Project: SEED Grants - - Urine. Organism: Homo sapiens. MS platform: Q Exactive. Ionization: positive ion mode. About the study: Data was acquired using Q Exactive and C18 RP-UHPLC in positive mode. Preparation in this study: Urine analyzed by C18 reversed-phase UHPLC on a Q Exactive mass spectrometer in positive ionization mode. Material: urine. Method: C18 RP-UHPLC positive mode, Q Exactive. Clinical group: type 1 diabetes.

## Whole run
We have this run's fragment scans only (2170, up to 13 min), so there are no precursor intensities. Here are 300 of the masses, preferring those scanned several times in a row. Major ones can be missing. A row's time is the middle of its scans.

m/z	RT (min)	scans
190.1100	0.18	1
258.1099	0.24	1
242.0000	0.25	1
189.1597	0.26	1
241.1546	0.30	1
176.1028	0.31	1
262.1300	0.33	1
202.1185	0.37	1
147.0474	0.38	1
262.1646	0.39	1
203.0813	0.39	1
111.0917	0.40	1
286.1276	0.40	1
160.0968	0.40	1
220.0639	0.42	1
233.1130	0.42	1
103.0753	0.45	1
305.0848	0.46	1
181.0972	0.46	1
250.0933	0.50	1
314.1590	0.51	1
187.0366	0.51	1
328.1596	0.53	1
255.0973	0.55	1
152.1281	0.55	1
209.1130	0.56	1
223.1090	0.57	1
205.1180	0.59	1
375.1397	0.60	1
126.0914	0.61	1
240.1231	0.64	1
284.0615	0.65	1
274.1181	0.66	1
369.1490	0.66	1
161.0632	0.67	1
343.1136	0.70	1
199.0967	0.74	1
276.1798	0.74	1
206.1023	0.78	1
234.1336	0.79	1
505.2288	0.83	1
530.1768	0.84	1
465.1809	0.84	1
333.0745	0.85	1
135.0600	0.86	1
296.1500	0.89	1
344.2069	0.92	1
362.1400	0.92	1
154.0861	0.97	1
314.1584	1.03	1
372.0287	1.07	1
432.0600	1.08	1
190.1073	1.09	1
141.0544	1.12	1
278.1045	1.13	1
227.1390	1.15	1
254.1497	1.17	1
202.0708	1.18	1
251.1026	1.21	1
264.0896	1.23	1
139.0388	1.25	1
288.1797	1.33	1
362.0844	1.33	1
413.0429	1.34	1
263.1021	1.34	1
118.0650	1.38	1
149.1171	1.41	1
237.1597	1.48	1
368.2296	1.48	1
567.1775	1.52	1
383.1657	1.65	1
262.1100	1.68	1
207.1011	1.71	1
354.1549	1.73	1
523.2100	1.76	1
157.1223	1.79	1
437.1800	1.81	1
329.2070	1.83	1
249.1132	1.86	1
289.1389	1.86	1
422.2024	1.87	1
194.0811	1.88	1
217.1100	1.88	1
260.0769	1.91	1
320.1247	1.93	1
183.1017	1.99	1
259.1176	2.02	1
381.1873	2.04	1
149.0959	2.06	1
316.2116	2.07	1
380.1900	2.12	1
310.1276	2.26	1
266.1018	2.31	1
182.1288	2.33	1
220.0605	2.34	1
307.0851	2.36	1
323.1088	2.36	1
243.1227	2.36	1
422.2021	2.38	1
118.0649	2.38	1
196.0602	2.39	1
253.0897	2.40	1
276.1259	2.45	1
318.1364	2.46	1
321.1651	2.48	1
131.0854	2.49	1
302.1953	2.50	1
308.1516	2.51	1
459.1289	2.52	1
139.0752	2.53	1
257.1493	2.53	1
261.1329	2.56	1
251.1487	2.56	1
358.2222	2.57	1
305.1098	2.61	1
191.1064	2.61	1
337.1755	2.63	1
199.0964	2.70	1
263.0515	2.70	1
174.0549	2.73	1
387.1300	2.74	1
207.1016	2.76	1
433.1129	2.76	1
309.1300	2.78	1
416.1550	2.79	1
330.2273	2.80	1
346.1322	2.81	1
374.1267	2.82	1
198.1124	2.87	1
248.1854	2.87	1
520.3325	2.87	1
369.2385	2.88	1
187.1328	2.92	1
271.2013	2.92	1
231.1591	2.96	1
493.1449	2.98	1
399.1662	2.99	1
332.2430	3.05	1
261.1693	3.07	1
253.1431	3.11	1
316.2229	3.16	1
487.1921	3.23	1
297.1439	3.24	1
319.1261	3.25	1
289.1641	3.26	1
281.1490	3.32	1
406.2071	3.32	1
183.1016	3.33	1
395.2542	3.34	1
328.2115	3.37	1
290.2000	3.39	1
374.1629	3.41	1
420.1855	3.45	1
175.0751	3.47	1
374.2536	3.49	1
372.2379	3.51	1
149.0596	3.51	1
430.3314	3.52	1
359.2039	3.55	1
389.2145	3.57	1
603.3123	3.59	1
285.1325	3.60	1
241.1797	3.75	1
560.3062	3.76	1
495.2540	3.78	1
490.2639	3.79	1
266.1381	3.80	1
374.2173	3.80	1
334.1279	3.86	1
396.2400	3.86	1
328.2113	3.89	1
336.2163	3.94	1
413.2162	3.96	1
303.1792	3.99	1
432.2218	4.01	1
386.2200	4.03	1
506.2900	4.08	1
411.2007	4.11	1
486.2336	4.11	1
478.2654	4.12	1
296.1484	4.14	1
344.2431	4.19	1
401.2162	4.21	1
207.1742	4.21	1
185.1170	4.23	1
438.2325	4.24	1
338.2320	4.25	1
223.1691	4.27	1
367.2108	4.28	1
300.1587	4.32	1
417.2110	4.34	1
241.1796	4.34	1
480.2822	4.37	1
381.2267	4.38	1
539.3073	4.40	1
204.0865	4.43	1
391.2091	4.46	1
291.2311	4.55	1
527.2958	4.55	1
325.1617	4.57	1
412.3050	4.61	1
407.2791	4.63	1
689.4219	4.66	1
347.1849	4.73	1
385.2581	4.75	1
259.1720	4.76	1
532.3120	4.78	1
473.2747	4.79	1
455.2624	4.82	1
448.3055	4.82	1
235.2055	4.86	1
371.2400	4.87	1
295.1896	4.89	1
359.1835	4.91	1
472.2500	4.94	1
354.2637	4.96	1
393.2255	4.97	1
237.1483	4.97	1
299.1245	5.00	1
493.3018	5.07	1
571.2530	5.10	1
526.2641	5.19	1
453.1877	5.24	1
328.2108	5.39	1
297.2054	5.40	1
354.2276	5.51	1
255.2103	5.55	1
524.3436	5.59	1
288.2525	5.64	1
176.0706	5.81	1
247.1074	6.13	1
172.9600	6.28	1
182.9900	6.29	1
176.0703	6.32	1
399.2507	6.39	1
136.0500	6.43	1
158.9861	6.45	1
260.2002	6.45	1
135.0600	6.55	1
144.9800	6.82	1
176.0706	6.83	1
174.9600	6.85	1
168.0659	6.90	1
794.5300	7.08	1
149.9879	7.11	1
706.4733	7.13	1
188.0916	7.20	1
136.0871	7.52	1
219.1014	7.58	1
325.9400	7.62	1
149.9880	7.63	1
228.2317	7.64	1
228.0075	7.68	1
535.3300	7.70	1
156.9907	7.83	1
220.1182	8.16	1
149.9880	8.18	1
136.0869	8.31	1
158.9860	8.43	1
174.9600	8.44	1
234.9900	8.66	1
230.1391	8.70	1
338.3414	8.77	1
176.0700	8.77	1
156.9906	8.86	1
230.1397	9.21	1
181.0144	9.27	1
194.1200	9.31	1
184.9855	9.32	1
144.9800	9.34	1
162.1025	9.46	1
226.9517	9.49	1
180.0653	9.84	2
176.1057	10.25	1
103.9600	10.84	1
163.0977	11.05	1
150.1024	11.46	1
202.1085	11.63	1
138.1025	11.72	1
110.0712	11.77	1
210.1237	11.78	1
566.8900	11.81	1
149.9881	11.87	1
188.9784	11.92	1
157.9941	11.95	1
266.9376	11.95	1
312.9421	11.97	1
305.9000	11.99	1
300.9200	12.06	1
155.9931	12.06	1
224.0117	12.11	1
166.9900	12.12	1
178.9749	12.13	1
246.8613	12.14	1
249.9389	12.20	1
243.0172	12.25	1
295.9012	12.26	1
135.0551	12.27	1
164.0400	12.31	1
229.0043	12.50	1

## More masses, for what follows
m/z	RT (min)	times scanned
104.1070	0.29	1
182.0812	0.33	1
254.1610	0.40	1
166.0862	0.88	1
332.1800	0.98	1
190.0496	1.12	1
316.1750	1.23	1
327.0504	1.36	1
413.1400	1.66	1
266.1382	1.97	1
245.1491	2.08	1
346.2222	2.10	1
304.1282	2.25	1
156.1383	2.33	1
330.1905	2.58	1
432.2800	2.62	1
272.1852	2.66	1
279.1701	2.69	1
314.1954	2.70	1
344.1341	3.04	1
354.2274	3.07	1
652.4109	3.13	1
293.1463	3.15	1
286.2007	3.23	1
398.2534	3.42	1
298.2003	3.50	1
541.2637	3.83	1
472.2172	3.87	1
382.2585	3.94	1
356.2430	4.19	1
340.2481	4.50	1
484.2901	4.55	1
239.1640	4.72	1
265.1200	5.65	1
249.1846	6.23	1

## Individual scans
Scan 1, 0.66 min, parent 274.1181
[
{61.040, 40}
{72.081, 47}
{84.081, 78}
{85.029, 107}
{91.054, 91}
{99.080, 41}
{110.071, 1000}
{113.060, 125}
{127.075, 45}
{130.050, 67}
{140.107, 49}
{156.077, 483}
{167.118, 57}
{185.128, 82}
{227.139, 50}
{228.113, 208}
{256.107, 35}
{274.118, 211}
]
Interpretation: C14H15N3O3, [M+H]+: O=C(Cc1ccccc1)NC(Cc1cnc[nH]1)C(=O)O or an isomer (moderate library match).
Peak assignments:
- m/z 274.118 C14H16N3O3+ (precursor)
- m/z 256.107 C14H14N3O2+ (loss of H2O)
- m/z 228.113 C13H14N3O+ (loss of CH2O2)
- m/z 156.077 C6H10N3O2+
- m/z 110.071 C5H8N3+
- m/z 91.054 C7H7+

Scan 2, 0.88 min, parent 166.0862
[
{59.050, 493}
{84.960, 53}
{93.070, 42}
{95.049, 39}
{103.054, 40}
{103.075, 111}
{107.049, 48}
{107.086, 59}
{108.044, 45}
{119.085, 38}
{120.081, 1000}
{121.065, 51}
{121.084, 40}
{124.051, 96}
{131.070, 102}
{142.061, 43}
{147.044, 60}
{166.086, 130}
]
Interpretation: Likely Phenylalanine, NC(Cc1ccccc1)C(=O)O (C9H11NO2, [M+H]+). Confidence 0.77.
Peak assignments:
- m/z 166.086 C9H12NO2+ (precursor)
- m/z 121.065 C8H9O+ (loss of CH3NO)
- m/z 120.081 C8H10N+ phenylalanine immonium
- m/z 108.044 C6H6NO+ (loss of C3H6O)
- m/z 107.086 C8H11+ (loss of CHNO2)
- m/z 107.049 C7H7O+ (loss of C2H5NO)
- m/z 93.070 C7H9+ (piece *Cc1ccccc1)
- m/z 59.050 C3H7O+
Candidates for C9H11NO2 [M+H]+, with the chance of each:
- 0.77 Phenylalanine, NC(Cc1ccccc1)C(=O)O
- 0.23 not listed

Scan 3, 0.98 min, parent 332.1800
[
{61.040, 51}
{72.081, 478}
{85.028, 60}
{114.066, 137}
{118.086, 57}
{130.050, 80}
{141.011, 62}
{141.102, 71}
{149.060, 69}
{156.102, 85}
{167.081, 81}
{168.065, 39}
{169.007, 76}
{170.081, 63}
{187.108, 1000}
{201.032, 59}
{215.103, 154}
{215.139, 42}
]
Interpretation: [M+H]+ of C14H25N3O6; a weak lead is Asp-Val-Val, CC(C)C(NC(=O)C(NC(=O)C(N)CC(=O)O)C(C)C)C(=O)O or something close to it. Confidence 0.51.
Peak assignments:
- m/z 215.139 C10H19N2O3+
- m/z 215.103 C9H15N2O4+
- m/z 187.108 C8H15N2O3+
- m/z 170.081 C8H12NO3+
- m/z 167.081 C8H11N2O2+
- m/z 156.102 C8H14NO2+
- m/z 149.060 C9H9O2+
- m/z 141.102 C7H13N2O+
- m/z 130.050 C5H8NO3+
- m/z 118.086 C5H12NO2+
- m/z 114.066 C4H8N3O+
- m/z 85.028 C4H5O2+
- m/z 72.081 C4H10N+
Candidates for C14H25N3O6 [M+H]+, with the chance of each:
- 0.15 Asp-Val-Val, CC(C)C(NC(=O)C(NC(=O)C(N)CC(=O)O)C(C)C)C(=O)O
- 0.03 Val-Asp-Val, CC(C)C(N)C(=O)NC(CC(=O)O)C(=O)NC(C(=O)O)C(C)C
- 0.82 not listed

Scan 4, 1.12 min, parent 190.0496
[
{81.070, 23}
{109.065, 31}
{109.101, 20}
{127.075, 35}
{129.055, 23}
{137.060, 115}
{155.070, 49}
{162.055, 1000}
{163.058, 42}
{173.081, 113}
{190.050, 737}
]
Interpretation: Tentatively Kynurenic acid, O=C(O)c1cc(=O)c2ccccc2[nH]1 (C10H7NO3, [M+H]+). Confidence 0.63.
Peak assignments:
- m/z 190.050 C10H8NO3+ (precursor)
- m/z 162.055 C9H8NO2+ (loss of CO)
Candidates for C10H7NO3 [M+H]+, with the chance of each:
- 0.63 Kynurenic acid, O=C(O)c1cc(=O)c2ccccc2[nH]1
- 0.06 8-hydroxy-2-quinolinecarboxylic acid, O=C(O)c1ccc2cccc(O)c2n1
- 0.31 not listed

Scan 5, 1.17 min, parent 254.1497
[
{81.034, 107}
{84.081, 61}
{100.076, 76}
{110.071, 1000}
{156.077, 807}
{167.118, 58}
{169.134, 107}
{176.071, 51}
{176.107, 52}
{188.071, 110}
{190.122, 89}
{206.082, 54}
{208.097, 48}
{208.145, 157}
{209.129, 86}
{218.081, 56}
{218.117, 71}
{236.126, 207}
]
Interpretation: Level 3: C12H19N3O3 | [M+H]+ | O=C(CCCCC)NC(Cc1c[nH]cn1)C(=O)O or isomer.
Peak assignments:
- m/z 209.129 C11H17N2O2+ (loss of CH3NO)
- m/z 208.145 C11H18N3O+ (loss of CH2O2)
- m/z 208.097 C11H14NO3+ (loss of CH6N2)
- m/z 176.107 C11H14NO+ (loss of CH6N2O2)
- m/z 169.134 C9H17N2O+ (loss of C3H3NO2)
- m/z 167.118 C9H15N2O+ (loss of C3H5NO2)
- m/z 156.077 C6H10N3O2+ (loss of C6H10O)
- m/z 110.071 C5H8N3+
- m/z 100.076 C5H10NO+
- m/z 84.081 C5H10N+

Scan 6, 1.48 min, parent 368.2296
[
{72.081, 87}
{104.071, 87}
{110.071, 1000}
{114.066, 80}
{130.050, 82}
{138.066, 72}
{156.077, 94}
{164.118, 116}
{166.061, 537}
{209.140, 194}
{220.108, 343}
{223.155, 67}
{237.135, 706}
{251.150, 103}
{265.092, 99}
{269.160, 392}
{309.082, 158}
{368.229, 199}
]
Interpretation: [M+H]+ of C17H29N5O4; a weak lead is CC(C)CC(NC(=O)C(Cc1cnc[nH]1)NC(=O)C(N)C(C)C)C(=O)O or something close to it. Confidence 0.52. Class: Polypeptides.
Peak assignments:
- m/z 368.229 C17H30N5O4+ (precursor)
- m/z 269.160 C12H21N4O3+ (loss of C5H9NO)
- m/z 251.150 C12H19N4O2+
- m/z 237.135 C11H17N4O2+
- m/z 223.155 C11H19N4O+
- m/z 220.108 C11H14N3O2+
- m/z 209.140 C10H17N4O+
- m/z 166.061 C7H8N3O2+
- m/z 164.118 C9H14N3+
- m/z 156.077 C6H10N3O2+
- m/z 138.066 C6H8N3O+
- m/z 130.050 C5H8NO3+
- m/z 114.066 C4H8N3O+
- m/z 110.071 C5H8N3+
- m/z 104.071 C4H10NO2+
- m/z 72.081 C4H10N+

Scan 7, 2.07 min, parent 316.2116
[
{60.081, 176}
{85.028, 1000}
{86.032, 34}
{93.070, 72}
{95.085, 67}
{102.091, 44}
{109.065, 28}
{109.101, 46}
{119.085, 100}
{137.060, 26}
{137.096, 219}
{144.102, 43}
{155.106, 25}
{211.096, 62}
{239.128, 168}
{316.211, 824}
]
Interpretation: CAR 9:1;O, C16H29NO5, [M+H]+; acylcarnitine by its class-specific fragments.
Peak assignments:
- m/z 316.211 C16H30NO5+ (precursor)
- m/z 239.128 C13H19O4+
- m/z 144.102 C7H14NO2+
- m/z 137.096 C9H13O+
- m/z 119.085 C9H11+
- m/z 109.101 C8H13+
- m/z 102.091 C5H12NO+
- m/z 95.085 C7H11+
- m/z 93.070 C7H9+
- m/z 85.028 C4H5O2+
- m/z 60.081 C3H10N+

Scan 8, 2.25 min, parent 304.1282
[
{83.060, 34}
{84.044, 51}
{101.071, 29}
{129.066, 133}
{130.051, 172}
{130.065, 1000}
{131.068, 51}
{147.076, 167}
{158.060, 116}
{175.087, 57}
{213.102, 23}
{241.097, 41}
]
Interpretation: Likely indol-3-ylacetylglutamine, NC(=O)CCC(NC(=O)Cc1c[nH]c2ccccc12)C(=O)O (C15H17N3O4, [M+H]+). Confidence 0.72. Class: Carboxylic acids and derivatives.
Peak assignments:
- m/z 241.097 C14H13N2O2+ (loss of CH5NO2)
- m/z 175.087 C10H11N2O+ (piece *NC(=O)Cc1c[nH]c2ccccc12)
- m/z 158.060 C10H8NO+ (piece *C(=O)Cc1c[nH]c2ccccc12)
- m/z 147.076 C5H11N2O3+ (piece *NC(CCC(N)=O)C(=O)O)
- m/z 130.065 C9H8N+ indolylmethyl (quinolinium)
- m/z 130.051 C5H8NO3+ (piece *C(CCC(N)=O)C(=O)O)
- m/z 129.066 C5H9N2O2+
- m/z 84.044 C4H6NO+
Candidates for C15H17N3O4 [M+H]+, with the chance of each:
- 0.72 indol-3-ylacetylglutamine, NC(=O)CCC(NC(=O)Cc1c[nH]c2ccccc12)C(=O)O
- 0.28 not listed

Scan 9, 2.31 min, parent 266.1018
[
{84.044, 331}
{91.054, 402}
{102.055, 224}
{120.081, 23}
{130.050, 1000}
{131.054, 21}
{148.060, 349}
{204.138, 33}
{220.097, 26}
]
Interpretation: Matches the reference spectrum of N-Phenylacetylglutamic acid. Formula C13H15NO5, ion [M+H]+, structure O=C(O)CCC(NC(=O)Cc1ccccc1)C(=O)O. No standard was run, so an isomer is possible. Compound class: Organic acids and derivatives > Carboxylic acids and derivatives.
Peak assignments:
- m/z 220.097 C12H14NO3+ (loss of CH2O2)
- m/z 148.060 C5H10NO4+ (piece *NC(CCC(=O)O)C(=O)O)
- m/z 130.050 C5H8NO3+
- m/z 102.055 C4H8NO2+
- m/z 91.054 C7H7+ benzyl/tropylium
- m/z 84.044 C4H6NO+

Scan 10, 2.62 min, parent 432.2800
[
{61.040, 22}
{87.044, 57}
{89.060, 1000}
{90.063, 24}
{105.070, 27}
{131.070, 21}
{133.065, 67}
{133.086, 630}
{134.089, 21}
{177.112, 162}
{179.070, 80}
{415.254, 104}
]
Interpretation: Likely Nonaethylene glycol, OCCOCCOCCOCCOCCOCCOCCOCCOCCO (C18H38O10, [M+NH4]+). Confidence 0.87.
Peak assignments:
- m/z 415.254 C18H39O10+ (loss of NH3)
- m/z 179.070 C10H11O3+
- m/z 177.112 C8H17O4+ (piece *CCOCCOCCOCCO)
- m/z 133.086 C6H13O3+ (piece *CCOCCOCCO)
- m/z 133.065 C9H9O+
- m/z 89.060 C4H9O2+ (piece *CCOCCO)
- m/z 87.044 C4H7O2+
Candidates for C18H38O10 [M+NH4]+, with the chance of each:
- 0.87 Nonaethylene glycol, OCCOCCOCCOCCOCCOCCOCCOCCOCCO
- 0.13 not listed

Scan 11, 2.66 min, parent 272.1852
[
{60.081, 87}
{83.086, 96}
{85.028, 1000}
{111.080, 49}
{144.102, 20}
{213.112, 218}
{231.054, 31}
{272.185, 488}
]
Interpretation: CAR 7:1, C14H25NO4, [M+H]+; acylcarnitine by its class-specific fragments.
Peak assignments:
- m/z 272.185 C14H26NO4+ (precursor)
- m/z 213.112 C11H17O4+ (loss of C3H9N)
- m/z 111.080 C7H11O+
- m/z 85.028 C4H5O2+
- m/z 83.086 C6H11+
- m/z 60.081 C3H10N+

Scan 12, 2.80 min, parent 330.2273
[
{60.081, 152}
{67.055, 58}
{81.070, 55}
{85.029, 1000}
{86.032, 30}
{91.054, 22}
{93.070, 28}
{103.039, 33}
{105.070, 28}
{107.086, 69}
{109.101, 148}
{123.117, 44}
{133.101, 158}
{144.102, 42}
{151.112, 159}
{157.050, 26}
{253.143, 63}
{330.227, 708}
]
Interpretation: [M+H]+ of CAR 10:1;O, C17H31NO5 (rule-based lipid annotation). Only the carbons, unsaturation and extra oxygens of the chain are known.
Peak assignments:
- m/z 330.227 C17H32NO5+ (precursor)
- m/z 253.143 C14H21O4+
- m/z 151.112 C10H15O+
- m/z 144.102 C7H14NO2+
- m/z 133.101 C10H13+
- m/z 123.117 C9H15+
- m/z 109.101 C8H13+
- m/z 107.086 C8H11+
- m/z 85.029 C4H5O2+
- m/z 81.070 C6H9+
- m/z 67.055 C5H7+
- m/z 60.081 C3H10N+

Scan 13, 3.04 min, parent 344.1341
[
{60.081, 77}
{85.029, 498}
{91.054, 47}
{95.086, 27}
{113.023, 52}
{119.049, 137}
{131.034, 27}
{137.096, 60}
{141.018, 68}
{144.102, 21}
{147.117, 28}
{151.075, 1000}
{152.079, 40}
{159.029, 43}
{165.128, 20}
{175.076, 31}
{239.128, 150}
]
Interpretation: [M+NH4]+ of C15H18O8; a weak lead is 4-vinylguaiacol glucuronide, C=Cc1ccc(OC2OC(C(=O)O)C(O)C(O)C2O)c(OC)c1 or something close to it. Confidence 0.51. Class: Organooxygen compounds.
Peak assignments:
- m/z 239.128 C13H19O4+
- m/z 159.029 C6H7O5+
- m/z 151.075 C9H11O2+
- m/z 141.018 C6H5O4+
- m/z 137.096 C9H13O+
- m/z 119.049 C8H7O+
- m/z 113.023 C5H5O3+
- m/z 91.054 C7H7+
- m/z 85.029 C4H5O2+
Candidates for C15H18O8 [M+NH4]+, with the chance of each:
- 0.22 4-vinylguaiacol glucuronide, C=Cc1ccc(OC2OC(C(=O)O)C(O)C(O)C2O)c(OC)c1
- 0.78 not listed

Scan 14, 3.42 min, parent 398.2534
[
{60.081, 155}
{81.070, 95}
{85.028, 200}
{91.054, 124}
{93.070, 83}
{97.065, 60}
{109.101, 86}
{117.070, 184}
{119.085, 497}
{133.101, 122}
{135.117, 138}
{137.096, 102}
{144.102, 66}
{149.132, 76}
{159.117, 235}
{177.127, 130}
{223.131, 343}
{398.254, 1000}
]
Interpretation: Level 3: CAR 14:3;O2 | C21H35NO6 | [M+H]+.
Peak assignments:
- m/z 398.254 C21H36NO6+ (precursor)
- m/z 177.127 C12H17O+
- m/z 159.117 C12H15+
- m/z 149.132 C11H17+
- m/z 144.102 C7H14NO2+
- m/z 137.096 C9H13O+
- m/z 135.117 C10H15+
- m/z 133.101 C10H13+
- m/z 119.085 C9H11+
- m/z 117.070 C9H9+
- m/z 109.101 C8H13+
- m/z 97.065 C6H9O+
- m/z 93.070 C7H9+
- m/z 91.054 C7H7+
- m/z 85.028 C4H5O2+
- m/z 81.070 C6H9+
- m/z 60.081 C3H10N+

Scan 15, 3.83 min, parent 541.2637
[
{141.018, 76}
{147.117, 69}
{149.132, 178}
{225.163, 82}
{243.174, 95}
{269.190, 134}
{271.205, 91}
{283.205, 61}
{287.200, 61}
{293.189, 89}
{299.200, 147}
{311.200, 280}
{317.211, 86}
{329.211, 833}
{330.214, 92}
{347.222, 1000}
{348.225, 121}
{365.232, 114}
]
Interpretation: [M+H]+ of C27H40O11; a weak lead is CC12CCC(OC3OC(C(=O)O)C(O)C(O)C3O)CC1CCC1C2C(=O)CC2(C)C1CCC2(O)C(=O)CO or something close to it. Confidence 0.52. Class: Steroids and steroid derivatives.
Peak assignments:
- m/z 365.232 C21H33O5+
- m/z 347.222 C21H31O4+
- m/z 329.211 C21H29O3+
- m/z 317.211 C20H29O3+
- m/z 311.200 C21H27O2+
- m/z 299.200 C20H27O2+
- m/z 293.189 C21H25O+
- m/z 287.200 C19H27O2+
- m/z 283.205 C20H27O+
- m/z 271.205 C19H27O+
- m/z 269.190 C19H25O+
- m/z 243.174 C17H23O+
- m/z 225.163 C17H21+
- m/z 149.132 C11H17+
- m/z 147.117 C11H15+
- m/z 141.018 C6H5O4+
Candidates for C27H40O11 [M+H]+, with the chance of each:
- 0.33 CC12CCC(OC3OC(C(=O)O)C(O)C(O)C3O)CC1CCC1C2C(=O)CC2(C)C1CCC2(O)C(=O)CO
- 0.23 CC12CCC(O)CC1CCC1C2C(=O)CC2(C)C1CCC2(O)C(=O)COC1OC(C(=O)O)C(O)C(O)C1O
- 0.44 not listed

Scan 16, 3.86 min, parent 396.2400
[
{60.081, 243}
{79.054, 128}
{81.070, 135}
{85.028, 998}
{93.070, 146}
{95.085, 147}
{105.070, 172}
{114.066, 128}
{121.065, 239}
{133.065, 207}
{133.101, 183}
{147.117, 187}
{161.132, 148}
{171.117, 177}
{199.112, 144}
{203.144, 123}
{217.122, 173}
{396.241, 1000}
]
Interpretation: acylcarnitine; CAR 14:4;O2; C21H33NO6; [M+H]+. The places of the oxygens and of any double bond are not determined.
Peak assignments:
- m/z 396.241 C21H34NO6+ (precursor)
- m/z 217.122 C14H17O2+
- m/z 203.144 C14H19O+
- m/z 199.112 C14H15O+
- m/z 171.117 C13H15+
- m/z 161.132 C12H17+
- m/z 147.117 C11H15+
- m/z 133.101 C10H13+
- m/z 133.065 C9H9O+
- m/z 121.065 C8H9O+
- m/z 105.070 C8H9+
- m/z 95.085 C7H11+
- m/z 93.070 C7H9+
- m/z 85.028 C4H5O2+
- m/z 81.070 C6H9+
- m/z 79.054 C6H7+
- m/z 60.081 C3H10N+

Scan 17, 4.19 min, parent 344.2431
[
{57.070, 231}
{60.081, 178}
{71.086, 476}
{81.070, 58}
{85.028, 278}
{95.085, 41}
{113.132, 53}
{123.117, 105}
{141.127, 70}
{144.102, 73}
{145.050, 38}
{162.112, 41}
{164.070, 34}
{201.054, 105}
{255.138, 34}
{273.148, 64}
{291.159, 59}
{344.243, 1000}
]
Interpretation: Lipid: CAR 11:1;O (C18H33NO5, [M+H]+).
Peak assignments:
- m/z 344.243 C18H34NO5+ (precursor)
- m/z 164.070 C9H10NO2+
- m/z 162.112 C7H16NO3+
- m/z 145.050 C6H9O4+
- m/z 144.102 C7H14NO2+
- m/z 141.127 C9H17O+
- m/z 123.117 C9H15+
- m/z 113.132 C8H17+
- m/z 95.085 C7H11+
- m/z 85.028 C4H5O2+
- m/z 81.070 C6H9+
- m/z 71.086 C5H11+
- m/z 60.081 C3H10N+
- m/z 57.070 C4H9+

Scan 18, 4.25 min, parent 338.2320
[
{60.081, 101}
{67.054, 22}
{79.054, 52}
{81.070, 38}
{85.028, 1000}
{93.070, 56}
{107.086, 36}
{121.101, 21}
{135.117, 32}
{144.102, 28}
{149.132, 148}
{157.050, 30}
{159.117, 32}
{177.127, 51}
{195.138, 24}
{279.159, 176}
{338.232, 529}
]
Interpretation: [M+H]+ of CAR 12:3, C19H31NO4 (rule-based lipid annotation).
Peak assignments:
- m/z 338.232 C19H32NO4+ (precursor)
- m/z 279.159 C16H23O4+ (loss of C3H9N)
- m/z 177.127 C12H17O+
- m/z 149.132 C11H17+
- m/z 93.070 C7H9+
- m/z 85.028 C4H5O2+
- m/z 79.054 C6H7+
- m/z 60.081 C3H10N+

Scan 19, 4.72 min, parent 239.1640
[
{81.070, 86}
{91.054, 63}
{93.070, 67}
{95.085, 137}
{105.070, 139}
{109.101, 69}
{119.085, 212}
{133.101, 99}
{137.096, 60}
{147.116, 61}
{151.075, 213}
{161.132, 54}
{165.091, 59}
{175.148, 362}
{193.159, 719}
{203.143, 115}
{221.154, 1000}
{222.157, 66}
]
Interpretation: Level 2: 3,4-Dimethyl-5-pentyl-2-furanpropanoic acid | C14H22O3 | [M+H]+ | CCCCCc1oc(CCC(=O)O)c(C)c1C.
Peak assignments:
- m/z 221.154 C14H21O2+ (loss of H2O)
- m/z 203.143 C14H19O+ (loss of 2 H2O)
- m/z 193.159 C13H21O+ (loss of CH2O2)
- m/z 175.148 C13H19+ (loss of CH2O2 + H2O)
- m/z 165.091 C10H13O2+ (loss of C4H10O)
- m/z 151.075 C9H11O2+ (loss of C5H12O)
- m/z 147.116 C11H15+ (loss of C3H8O3)
- m/z 137.096 C9H13O+
- m/z 133.101 C10H13+
- m/z 119.085 C9H11+
- m/z 109.101 C8H13+
- m/z 105.070 C8H9+
- m/z 95.085 C7H11+
- m/z 93.070 C7H9+
- m/z 91.054 C7H7+
- m/z 81.070 C6H9+

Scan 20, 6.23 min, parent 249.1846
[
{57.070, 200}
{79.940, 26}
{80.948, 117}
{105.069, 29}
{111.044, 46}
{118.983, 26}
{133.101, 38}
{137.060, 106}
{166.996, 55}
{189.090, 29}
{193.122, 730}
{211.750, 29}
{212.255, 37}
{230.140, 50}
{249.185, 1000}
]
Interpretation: Tentatively 3',5'-Bis(tert-butyl)-4'-hydroxyacetophenone, CC(=O)c1cc(C(C)(C)C)c(O)c(C(C)(C)C)c1 (C16H24O2, [M+H]+). Confidence 0.55.
Peak assignments:
- m/z 249.185 C16H25O2+ (precursor)
- m/z 193.122 C12H17O2+ (loss of C4H8)
- m/z 137.060 C8H9O2+
- m/z 133.101 C10H13+
- m/z 111.044 C6H7O2+
- m/z 57.070 C4H9+
Candidates for C16H24O2 [M+H]+, with the chance of each:
- 0.55 3',5'-Bis(tert-butyl)-4'-hydroxyacetophenone, CC(=O)c1cc(C(C)(C)C)c(O)c(C(C)(C)C)c1
- 0.45 not listed

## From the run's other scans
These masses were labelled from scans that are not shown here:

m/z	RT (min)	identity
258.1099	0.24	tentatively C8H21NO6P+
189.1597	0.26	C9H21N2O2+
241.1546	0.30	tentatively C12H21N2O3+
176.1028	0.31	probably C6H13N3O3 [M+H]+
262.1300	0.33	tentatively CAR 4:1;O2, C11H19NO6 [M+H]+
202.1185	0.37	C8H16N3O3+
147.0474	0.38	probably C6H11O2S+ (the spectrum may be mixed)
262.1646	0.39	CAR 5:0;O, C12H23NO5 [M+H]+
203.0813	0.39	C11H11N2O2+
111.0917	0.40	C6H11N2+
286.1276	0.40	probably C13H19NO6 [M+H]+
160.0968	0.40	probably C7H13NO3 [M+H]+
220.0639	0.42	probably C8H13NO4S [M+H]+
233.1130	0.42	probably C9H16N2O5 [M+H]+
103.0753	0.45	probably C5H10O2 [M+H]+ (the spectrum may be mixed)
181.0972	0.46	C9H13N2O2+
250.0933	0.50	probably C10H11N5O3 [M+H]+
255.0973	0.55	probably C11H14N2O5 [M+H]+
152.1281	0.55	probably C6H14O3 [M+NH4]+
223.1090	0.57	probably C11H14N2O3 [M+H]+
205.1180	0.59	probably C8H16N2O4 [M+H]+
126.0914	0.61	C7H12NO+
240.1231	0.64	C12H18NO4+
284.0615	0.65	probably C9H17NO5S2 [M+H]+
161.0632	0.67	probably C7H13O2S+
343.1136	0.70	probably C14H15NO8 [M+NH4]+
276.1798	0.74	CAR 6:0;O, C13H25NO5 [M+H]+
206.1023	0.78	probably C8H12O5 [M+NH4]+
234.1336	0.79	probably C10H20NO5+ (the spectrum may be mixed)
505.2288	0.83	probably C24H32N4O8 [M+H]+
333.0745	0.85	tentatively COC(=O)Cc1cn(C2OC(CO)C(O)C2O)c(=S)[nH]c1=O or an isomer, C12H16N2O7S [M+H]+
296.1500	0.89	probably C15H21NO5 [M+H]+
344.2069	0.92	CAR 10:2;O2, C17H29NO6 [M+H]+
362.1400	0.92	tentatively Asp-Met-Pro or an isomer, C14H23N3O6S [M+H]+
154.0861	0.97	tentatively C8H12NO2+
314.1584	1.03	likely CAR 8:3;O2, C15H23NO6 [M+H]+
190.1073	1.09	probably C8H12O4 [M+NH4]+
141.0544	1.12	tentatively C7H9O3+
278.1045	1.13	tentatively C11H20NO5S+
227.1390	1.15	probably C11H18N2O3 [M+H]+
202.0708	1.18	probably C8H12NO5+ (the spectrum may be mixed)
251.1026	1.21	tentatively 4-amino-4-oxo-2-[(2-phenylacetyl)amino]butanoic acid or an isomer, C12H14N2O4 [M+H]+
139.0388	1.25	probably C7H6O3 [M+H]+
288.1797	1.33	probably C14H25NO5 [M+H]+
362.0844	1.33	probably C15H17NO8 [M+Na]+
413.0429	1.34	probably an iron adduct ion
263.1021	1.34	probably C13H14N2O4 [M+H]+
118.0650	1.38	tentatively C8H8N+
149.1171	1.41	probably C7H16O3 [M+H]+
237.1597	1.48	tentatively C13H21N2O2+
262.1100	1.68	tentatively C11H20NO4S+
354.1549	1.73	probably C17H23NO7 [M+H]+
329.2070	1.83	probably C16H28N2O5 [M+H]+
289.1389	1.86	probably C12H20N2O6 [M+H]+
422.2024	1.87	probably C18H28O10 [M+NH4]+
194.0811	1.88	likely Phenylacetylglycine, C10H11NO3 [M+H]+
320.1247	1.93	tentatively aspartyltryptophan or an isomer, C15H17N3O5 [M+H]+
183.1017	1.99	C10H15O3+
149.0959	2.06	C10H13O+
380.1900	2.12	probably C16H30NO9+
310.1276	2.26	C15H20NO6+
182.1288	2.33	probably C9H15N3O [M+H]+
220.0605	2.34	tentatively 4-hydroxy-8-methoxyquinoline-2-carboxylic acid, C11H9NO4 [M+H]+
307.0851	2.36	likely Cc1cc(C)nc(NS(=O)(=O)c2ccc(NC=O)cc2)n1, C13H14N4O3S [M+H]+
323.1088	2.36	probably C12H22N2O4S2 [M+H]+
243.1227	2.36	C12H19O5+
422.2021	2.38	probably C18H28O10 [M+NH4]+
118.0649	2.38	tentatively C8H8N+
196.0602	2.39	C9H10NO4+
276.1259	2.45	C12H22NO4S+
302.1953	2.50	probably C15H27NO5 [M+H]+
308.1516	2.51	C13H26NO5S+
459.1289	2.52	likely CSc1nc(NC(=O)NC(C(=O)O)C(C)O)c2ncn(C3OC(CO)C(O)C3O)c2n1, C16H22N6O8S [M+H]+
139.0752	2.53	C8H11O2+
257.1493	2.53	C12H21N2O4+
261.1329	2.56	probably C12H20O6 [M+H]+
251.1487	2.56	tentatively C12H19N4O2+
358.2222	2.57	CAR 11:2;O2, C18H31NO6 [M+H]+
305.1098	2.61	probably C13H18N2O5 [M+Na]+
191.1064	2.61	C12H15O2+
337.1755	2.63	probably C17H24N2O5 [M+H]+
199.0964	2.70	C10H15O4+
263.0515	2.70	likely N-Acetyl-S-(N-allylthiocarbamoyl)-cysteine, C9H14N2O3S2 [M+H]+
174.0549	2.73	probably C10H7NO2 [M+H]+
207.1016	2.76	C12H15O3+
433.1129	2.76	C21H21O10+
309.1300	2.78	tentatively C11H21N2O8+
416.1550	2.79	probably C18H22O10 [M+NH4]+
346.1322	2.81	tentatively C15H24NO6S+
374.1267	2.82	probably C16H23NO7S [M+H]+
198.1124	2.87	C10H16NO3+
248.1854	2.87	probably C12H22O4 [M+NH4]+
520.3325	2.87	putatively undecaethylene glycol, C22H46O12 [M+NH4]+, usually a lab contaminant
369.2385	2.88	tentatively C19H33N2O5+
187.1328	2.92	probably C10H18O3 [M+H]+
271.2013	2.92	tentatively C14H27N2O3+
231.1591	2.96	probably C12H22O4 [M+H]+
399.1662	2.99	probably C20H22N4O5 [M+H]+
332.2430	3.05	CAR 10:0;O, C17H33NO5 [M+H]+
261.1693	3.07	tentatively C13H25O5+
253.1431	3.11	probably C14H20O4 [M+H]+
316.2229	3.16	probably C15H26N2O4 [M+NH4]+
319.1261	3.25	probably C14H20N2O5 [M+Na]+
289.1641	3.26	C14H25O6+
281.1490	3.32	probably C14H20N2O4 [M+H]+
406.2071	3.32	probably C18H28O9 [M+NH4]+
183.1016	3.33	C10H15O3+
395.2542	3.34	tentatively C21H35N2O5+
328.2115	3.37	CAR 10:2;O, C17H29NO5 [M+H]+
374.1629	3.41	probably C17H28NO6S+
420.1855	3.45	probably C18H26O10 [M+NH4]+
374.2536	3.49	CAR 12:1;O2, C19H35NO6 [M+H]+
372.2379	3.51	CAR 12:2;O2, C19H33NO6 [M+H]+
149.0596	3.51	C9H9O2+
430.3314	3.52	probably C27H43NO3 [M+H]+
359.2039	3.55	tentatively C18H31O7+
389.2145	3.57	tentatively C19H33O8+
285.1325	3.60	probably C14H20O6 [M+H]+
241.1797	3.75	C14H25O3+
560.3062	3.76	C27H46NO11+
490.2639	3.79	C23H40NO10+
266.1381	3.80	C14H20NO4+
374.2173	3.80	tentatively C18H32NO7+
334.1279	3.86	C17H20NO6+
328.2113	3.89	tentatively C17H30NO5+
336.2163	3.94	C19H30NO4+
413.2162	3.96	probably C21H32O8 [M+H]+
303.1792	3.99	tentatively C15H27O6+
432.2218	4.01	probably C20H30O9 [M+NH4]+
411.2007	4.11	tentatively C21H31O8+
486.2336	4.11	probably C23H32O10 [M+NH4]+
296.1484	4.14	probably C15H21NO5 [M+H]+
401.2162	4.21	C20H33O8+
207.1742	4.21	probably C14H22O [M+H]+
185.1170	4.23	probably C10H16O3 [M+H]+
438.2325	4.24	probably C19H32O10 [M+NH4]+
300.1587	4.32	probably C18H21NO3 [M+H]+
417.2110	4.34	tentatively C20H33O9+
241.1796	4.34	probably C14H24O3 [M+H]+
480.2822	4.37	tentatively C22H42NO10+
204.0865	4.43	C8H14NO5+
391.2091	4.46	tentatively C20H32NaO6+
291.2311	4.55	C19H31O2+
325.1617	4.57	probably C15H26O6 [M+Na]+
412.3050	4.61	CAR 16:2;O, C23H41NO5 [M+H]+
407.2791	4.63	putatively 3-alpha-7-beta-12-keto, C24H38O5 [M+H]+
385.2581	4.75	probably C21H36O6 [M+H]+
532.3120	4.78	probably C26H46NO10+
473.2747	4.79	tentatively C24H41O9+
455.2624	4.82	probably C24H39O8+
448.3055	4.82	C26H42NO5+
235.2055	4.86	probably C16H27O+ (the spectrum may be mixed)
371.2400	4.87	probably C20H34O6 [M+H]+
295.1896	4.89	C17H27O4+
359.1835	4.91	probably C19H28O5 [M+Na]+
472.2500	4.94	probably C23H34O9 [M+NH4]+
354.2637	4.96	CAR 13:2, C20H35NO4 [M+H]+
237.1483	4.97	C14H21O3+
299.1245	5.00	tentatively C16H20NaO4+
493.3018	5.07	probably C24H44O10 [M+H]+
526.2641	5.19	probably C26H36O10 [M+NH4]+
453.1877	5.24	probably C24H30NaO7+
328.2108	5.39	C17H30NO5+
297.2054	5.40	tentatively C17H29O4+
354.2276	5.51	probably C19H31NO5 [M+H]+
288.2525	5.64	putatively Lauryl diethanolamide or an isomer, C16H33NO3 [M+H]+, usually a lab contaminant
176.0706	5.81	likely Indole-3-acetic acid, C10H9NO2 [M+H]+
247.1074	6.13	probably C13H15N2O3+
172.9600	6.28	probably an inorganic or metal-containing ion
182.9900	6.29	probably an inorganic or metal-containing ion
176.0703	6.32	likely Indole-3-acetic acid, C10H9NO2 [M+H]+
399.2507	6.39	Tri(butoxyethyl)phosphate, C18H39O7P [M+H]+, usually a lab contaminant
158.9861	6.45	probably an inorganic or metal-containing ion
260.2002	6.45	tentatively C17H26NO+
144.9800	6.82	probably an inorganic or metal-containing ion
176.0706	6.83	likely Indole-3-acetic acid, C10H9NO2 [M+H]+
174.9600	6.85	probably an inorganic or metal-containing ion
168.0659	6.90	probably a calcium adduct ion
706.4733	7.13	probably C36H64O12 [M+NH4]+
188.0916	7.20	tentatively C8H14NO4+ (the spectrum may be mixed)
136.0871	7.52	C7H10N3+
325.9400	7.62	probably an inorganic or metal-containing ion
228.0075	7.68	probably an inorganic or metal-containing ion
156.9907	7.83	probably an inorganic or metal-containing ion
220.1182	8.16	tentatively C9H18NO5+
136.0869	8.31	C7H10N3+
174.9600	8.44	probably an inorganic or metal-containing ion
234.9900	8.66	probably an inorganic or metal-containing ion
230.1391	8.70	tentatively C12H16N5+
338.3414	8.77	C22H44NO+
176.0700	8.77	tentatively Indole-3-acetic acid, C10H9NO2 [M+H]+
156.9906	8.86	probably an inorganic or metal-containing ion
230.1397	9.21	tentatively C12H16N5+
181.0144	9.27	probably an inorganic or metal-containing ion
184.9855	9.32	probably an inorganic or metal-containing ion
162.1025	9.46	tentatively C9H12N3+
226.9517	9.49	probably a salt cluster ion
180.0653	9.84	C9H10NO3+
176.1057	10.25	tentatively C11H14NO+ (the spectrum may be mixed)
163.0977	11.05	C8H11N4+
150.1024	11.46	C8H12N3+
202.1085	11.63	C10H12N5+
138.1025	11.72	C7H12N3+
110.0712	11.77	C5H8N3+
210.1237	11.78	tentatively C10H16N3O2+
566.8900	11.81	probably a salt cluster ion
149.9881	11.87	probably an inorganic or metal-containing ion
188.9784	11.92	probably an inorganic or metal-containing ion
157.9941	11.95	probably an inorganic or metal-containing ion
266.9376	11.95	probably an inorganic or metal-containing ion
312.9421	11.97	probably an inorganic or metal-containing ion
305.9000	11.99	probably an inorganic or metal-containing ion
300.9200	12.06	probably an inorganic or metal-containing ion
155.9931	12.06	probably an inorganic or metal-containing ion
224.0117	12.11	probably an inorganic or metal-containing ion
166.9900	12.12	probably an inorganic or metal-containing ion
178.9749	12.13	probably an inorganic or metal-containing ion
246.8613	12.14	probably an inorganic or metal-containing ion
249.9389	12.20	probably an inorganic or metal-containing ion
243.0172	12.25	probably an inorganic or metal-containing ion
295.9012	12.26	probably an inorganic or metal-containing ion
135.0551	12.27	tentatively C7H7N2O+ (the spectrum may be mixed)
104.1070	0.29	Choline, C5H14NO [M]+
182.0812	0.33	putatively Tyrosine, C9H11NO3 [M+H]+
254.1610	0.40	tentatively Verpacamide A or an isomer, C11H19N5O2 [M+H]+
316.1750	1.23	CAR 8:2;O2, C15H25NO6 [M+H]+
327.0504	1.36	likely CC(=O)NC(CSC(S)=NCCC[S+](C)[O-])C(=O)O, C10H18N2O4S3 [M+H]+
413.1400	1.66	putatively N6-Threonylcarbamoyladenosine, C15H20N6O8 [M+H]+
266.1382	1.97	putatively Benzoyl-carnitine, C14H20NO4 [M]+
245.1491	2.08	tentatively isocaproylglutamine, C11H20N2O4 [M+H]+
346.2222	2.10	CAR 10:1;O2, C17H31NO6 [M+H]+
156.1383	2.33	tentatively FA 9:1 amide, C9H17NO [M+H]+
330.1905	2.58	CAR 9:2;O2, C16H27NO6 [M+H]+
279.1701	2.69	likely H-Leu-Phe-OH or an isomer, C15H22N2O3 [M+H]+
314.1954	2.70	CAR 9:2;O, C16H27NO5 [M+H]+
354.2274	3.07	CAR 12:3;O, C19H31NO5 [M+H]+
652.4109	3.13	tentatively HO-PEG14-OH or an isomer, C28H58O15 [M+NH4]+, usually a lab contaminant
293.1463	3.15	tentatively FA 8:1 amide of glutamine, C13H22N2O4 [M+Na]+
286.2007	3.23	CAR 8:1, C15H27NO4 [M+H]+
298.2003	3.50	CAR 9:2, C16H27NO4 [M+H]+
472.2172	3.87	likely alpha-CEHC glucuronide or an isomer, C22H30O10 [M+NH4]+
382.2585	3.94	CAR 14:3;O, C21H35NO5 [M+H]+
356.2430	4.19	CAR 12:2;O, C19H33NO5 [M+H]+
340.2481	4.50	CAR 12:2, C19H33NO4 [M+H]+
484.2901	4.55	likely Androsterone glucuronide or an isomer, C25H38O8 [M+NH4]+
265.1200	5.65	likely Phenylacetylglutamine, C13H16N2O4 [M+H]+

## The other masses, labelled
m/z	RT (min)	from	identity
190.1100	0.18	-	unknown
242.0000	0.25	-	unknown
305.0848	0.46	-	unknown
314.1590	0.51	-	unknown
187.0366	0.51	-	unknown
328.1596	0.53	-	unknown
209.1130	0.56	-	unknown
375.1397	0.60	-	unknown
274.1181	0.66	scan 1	tentatively O=C(Cc1ccccc1)NC(Cc1cnc[nH]1)C(=O)O or an isomer, C14H15N3O3 [M+H]+
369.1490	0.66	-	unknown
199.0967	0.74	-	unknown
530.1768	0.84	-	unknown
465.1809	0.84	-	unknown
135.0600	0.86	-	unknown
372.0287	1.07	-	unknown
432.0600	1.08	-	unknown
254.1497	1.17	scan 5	tentatively CCCCCC(=O)NC(Cc1c[nH]cn1)C(=O)O or an isomer, C12H19N3O3 [M+H]+
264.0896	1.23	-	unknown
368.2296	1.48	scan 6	tentatively CC(C)CC(NC(=O)C(Cc1cnc[nH]1)NC(=O)C(N)C(C)C)C(=O)O or an isomer, C17H29N5O4 [M+H]+
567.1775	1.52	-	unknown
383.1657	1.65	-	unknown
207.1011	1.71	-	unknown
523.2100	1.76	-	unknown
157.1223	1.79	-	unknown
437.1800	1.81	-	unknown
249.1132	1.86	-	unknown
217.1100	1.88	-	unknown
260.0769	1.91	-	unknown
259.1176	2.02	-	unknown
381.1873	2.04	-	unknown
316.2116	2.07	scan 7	CAR 9:1;O, C16H29NO5 [M+H]+
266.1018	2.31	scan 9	putatively N-Phenylacetylglutamic acid, C13H15NO5 [M+H]+
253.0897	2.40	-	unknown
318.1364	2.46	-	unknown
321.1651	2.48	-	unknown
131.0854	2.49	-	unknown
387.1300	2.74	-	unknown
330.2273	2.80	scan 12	CAR 10:1;O, C17H31NO5 [M+H]+
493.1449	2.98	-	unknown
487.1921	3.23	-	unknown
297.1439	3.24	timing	probably [M+H]+ of the molecule that gives 319.1261 (C14H20N2O5)
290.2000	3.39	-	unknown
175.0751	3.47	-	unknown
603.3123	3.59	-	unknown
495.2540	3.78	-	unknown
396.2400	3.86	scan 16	CAR 14:4;O2, C21H33NO6 [M+H]+
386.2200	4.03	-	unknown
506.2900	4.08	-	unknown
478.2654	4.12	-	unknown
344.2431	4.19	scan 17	CAR 11:1;O, C18H33NO5 [M+H]+
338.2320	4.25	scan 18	CAR 12:3, C19H31NO4 [M+H]+
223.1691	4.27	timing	probably [M+H-H2O]+ of the molecule that gives 241.1796 (C14H24O3)
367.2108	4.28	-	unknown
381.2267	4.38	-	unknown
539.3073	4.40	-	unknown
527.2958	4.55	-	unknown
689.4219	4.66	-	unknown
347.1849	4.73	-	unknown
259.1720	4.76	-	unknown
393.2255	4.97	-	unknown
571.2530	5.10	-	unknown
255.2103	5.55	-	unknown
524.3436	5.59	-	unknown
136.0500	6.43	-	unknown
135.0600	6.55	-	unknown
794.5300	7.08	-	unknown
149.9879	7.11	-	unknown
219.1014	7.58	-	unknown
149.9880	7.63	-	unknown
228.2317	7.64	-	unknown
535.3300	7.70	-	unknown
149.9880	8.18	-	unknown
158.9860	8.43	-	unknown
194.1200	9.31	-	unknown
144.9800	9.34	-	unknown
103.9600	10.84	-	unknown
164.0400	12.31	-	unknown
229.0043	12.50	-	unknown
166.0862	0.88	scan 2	likely Phenylalanine, C9H11NO2 [M+H]+
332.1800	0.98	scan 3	tentatively Asp-Val-Val or an isomer, C14H25N3O6 [M+H]+
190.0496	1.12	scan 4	tentatively Kynurenic acid, C10H7NO3 [M+H]+
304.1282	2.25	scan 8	likely indol-3-ylacetylglutamine, C15H17N3O4 [M+H]+
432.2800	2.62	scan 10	likely Nonaethylene glycol, C18H38O10 [M+NH4]+, usually a lab contaminant
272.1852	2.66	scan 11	CAR 7:1, C14H25NO4 [M+H]+
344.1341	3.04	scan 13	tentatively 4-vinylguaiacol glucuronide or an isomer, C15H18O8 [M+NH4]+
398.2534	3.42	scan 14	CAR 14:3;O2, C21H35NO6 [M+H]+
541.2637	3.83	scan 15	tentatively CC12CCC(OC3OC(C(=O)O)C(O)C(O)C3O)CC1CCC1C2C(=O)CC2(C)C1CCC2(O)C(=O)CO or an isomer, C27H40O11 [M+H]+
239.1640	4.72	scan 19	putatively 3,4-Dimethyl-5-pentyl-2-furanpropanoic acid, C14H22O3 [M+H]+
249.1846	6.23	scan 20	tentatively 3',5'-Bis(tert-butyl)-4'-hydroxyacetophenone, C16H24O2 [M+H]+, usually a lab contaminant

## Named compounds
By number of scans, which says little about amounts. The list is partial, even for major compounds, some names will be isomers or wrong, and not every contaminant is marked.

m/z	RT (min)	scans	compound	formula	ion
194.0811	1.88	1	likely Phenylacetylglycine	C10H11NO3	[M+H]+
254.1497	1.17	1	tentatively CCCCCC(=O)NC(Cc1c[nH]cn1)C(=O)O or an isomer	C12H19N3O3	[M+H]+
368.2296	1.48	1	tentatively CC(C)CC(NC(=O)C(Cc1cnc[nH]1)NC(=O)C(N)C(C)C)C(=O)O or an isomer	C17H29N5O4	[M+H]+
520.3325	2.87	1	putatively undecaethylene glycol, usually a lab contaminant	C22H46O12	[M+NH4]+
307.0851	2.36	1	likely Cc1cc(C)nc(NS(=O)(=O)c2ccc(NC=O)cc2)n1	C13H14N4O3S	[M+H]+
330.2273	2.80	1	CAR 10:1;O	C17H31NO5	[M+H]+
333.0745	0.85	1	tentatively COC(=O)Cc1cn(C2OC(CO)C(O)C2O)c(=S)[nH]c1=O or an isomer	C12H16N2O7S	[M+H]+
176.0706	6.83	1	likely Indole-3-acetic acid	C10H9NO2	[M+H]+
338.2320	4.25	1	CAR 12:3	C19H31NO4	[M+H]+
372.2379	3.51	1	CAR 12:2;O2	C19H33NO6	[M+H]+
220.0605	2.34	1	tentatively 4-hydroxy-8-methoxyquinoline-2-carboxylic acid	C11H9NO4	[M+H]+
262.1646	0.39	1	CAR 5:0;O	C12H23NO5	[M+H]+
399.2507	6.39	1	Tri(butoxyethyl)phosphate, usually a lab contaminant	C18H39O7P	[M+H]+
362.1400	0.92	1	tentatively Asp-Met-Pro or an isomer	C14H23N3O6S	[M+H]+
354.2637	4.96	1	CAR 13:2	C20H35NO4	[M+H]+
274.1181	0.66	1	tentatively O=C(Cc1ccccc1)NC(Cc1cnc[nH]1)C(=O)O or an isomer	C14H15N3O3	[M+H]+
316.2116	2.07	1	CAR 9:1;O	C16H29NO5	[M+H]+
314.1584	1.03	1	likely CAR 8:3;O2	C15H23NO6	[M+H]+
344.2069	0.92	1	CAR 10:2;O2	C17H29NO6	[M+H]+
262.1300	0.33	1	tentatively CAR 4:1;O2	C11H19NO6	[M+H]+
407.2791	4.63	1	putatively 3-alpha-7-beta-12-keto	C24H38O5	[M+H]+
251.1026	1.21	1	tentatively 4-amino-4-oxo-2-[(2-phenylacetyl)amino]butanoic acid or an isomer	C12H14N2O4	[M+H]+
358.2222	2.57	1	CAR 11:2;O2	C18H31NO6	[M+H]+
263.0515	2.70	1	likely N-Acetyl-S-(N-allylthiocarbamoyl)-cysteine	C9H14N2O3S2	[M+H]+
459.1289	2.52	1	likely CSc1nc(NC(=O)NC(C(=O)O)C(C)O)c2ncn(C3OC(CO)C(O)C3O)c2n1	C16H22N6O8S	[M+H]+
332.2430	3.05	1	CAR 10:0;O	C17H33NO5	[M+H]+
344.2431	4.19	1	CAR 11:1;O	C18H33NO5	[M+H]+
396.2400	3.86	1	CAR 14:4;O2	C21H33NO6	[M+H]+
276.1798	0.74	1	CAR 6:0;O	C13H25NO5	[M+H]+
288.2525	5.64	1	putatively Lauryl diethanolamide or an isomer, usually a lab contaminant	C16H33NO3	[M+H]+
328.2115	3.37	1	CAR 10:2;O	C17H29NO5	[M+H]+
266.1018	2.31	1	putatively N-Phenylacetylglutamic acid	C13H15NO5	[M+H]+
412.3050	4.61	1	CAR 16:2;O	C23H41NO5	[M+H]+
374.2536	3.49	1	CAR 12:1;O2	C19H35NO6	[M+H]+
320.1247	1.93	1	tentatively aspartyltryptophan or an isomer	C15H17N3O5	[M+H]+
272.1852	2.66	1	CAR 7:1	C14H25NO4	[M+H]+
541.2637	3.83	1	tentatively CC12CCC(OC3OC(C(=O)O)C(O)C(O)C3O)CC1CCC1C2C(=O)CC2(C)C1CCC2(O)C(=O)CO or an isomer	C27H40O11	[M+H]+
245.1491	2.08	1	tentatively isocaproylglutamine	C11H20N2O4	[M+H]+
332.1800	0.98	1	tentatively Asp-Val-Val or an isomer	C14H25N3O6	[M+H]+
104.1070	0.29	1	Choline	C5H14NO	[M]+
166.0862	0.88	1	likely Phenylalanine	C9H11NO2	[M+H]+
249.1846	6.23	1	tentatively 3',5'-Bis(tert-butyl)-4'-hydroxyacetophenone, usually a lab contaminant	C16H24O2	[M+H]+
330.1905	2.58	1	CAR 9:2;O2	C16H27NO6	[M+H]+
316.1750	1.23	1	CAR 8:2;O2	C15H25NO6	[M+H]+
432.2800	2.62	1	likely Nonaethylene glycol, usually a lab contaminant	C18H38O10	[M+NH4]+
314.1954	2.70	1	CAR 9:2;O	C16H27NO5	[M+H]+
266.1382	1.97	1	putatively Benzoyl-carnitine	C14H20NO4	[M]+
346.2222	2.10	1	CAR 10:1;O2	C17H31NO6	[M+H]+
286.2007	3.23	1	CAR 8:1	C15H27NO4	[M+H]+
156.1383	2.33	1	tentatively FA 9:1 amide	C9H17NO	[M+H]+
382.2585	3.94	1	CAR 14:3;O	C21H35NO5	[M+H]+
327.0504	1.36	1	likely CC(=O)NC(CSC(S)=NCCC[S+](C)[O-])C(=O)O	C10H18N2O4S3	[M+H]+
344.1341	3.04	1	tentatively 4-vinylguaiacol glucuronide or an isomer	C15H18O8	[M+NH4]+
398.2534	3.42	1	CAR 14:3;O2	C21H35NO6	[M+H]+
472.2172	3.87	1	likely alpha-CEHC glucuronide or an isomer	C22H30O10	[M+NH4]+
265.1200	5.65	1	likely Phenylacetylglutamine	C13H16N2O4	[M+H]+
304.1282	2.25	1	likely indol-3-ylacetylglutamine	C15H17N3O4	[M+H]+
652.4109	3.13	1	tentatively HO-PEG14-OH or an isomer, usually a lab contaminant	C28H58O15	[M+NH4]+
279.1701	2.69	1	likely H-Leu-Phe-OH or an isomer	C15H22N2O3	[M+H]+
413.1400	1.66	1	putatively N6-Threonylcarbamoyladenosine	C15H20N6O8	[M+H]+
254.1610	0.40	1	tentatively Verpacamide A or an isomer	C11H19N5O2	[M+H]+
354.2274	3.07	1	CAR 12:3;O	C19H31NO5	[M+H]+
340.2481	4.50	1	CAR 12:2	C19H33NO4	[M+H]+
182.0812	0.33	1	putatively Tyrosine	C9H11NO3	[M+H]+
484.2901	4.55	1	likely Androsterone glucuronide or an isomer	C25H38O8	[M+NH4]+
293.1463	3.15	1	tentatively FA 8:1 amide of glutamine	C13H22N2O4	[M+Na]+
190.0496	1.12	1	tentatively Kynurenic acid	C10H7NO3	[M+H]+
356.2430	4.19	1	CAR 12:2;O	C19H33NO5	[M+H]+
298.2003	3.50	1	CAR 9:2	C16H27NO4	[M+H]+
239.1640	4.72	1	putatively 3,4-Dimethyl-5-pentyl-2-furanpropanoic acid	C14H22O3	[M+H]+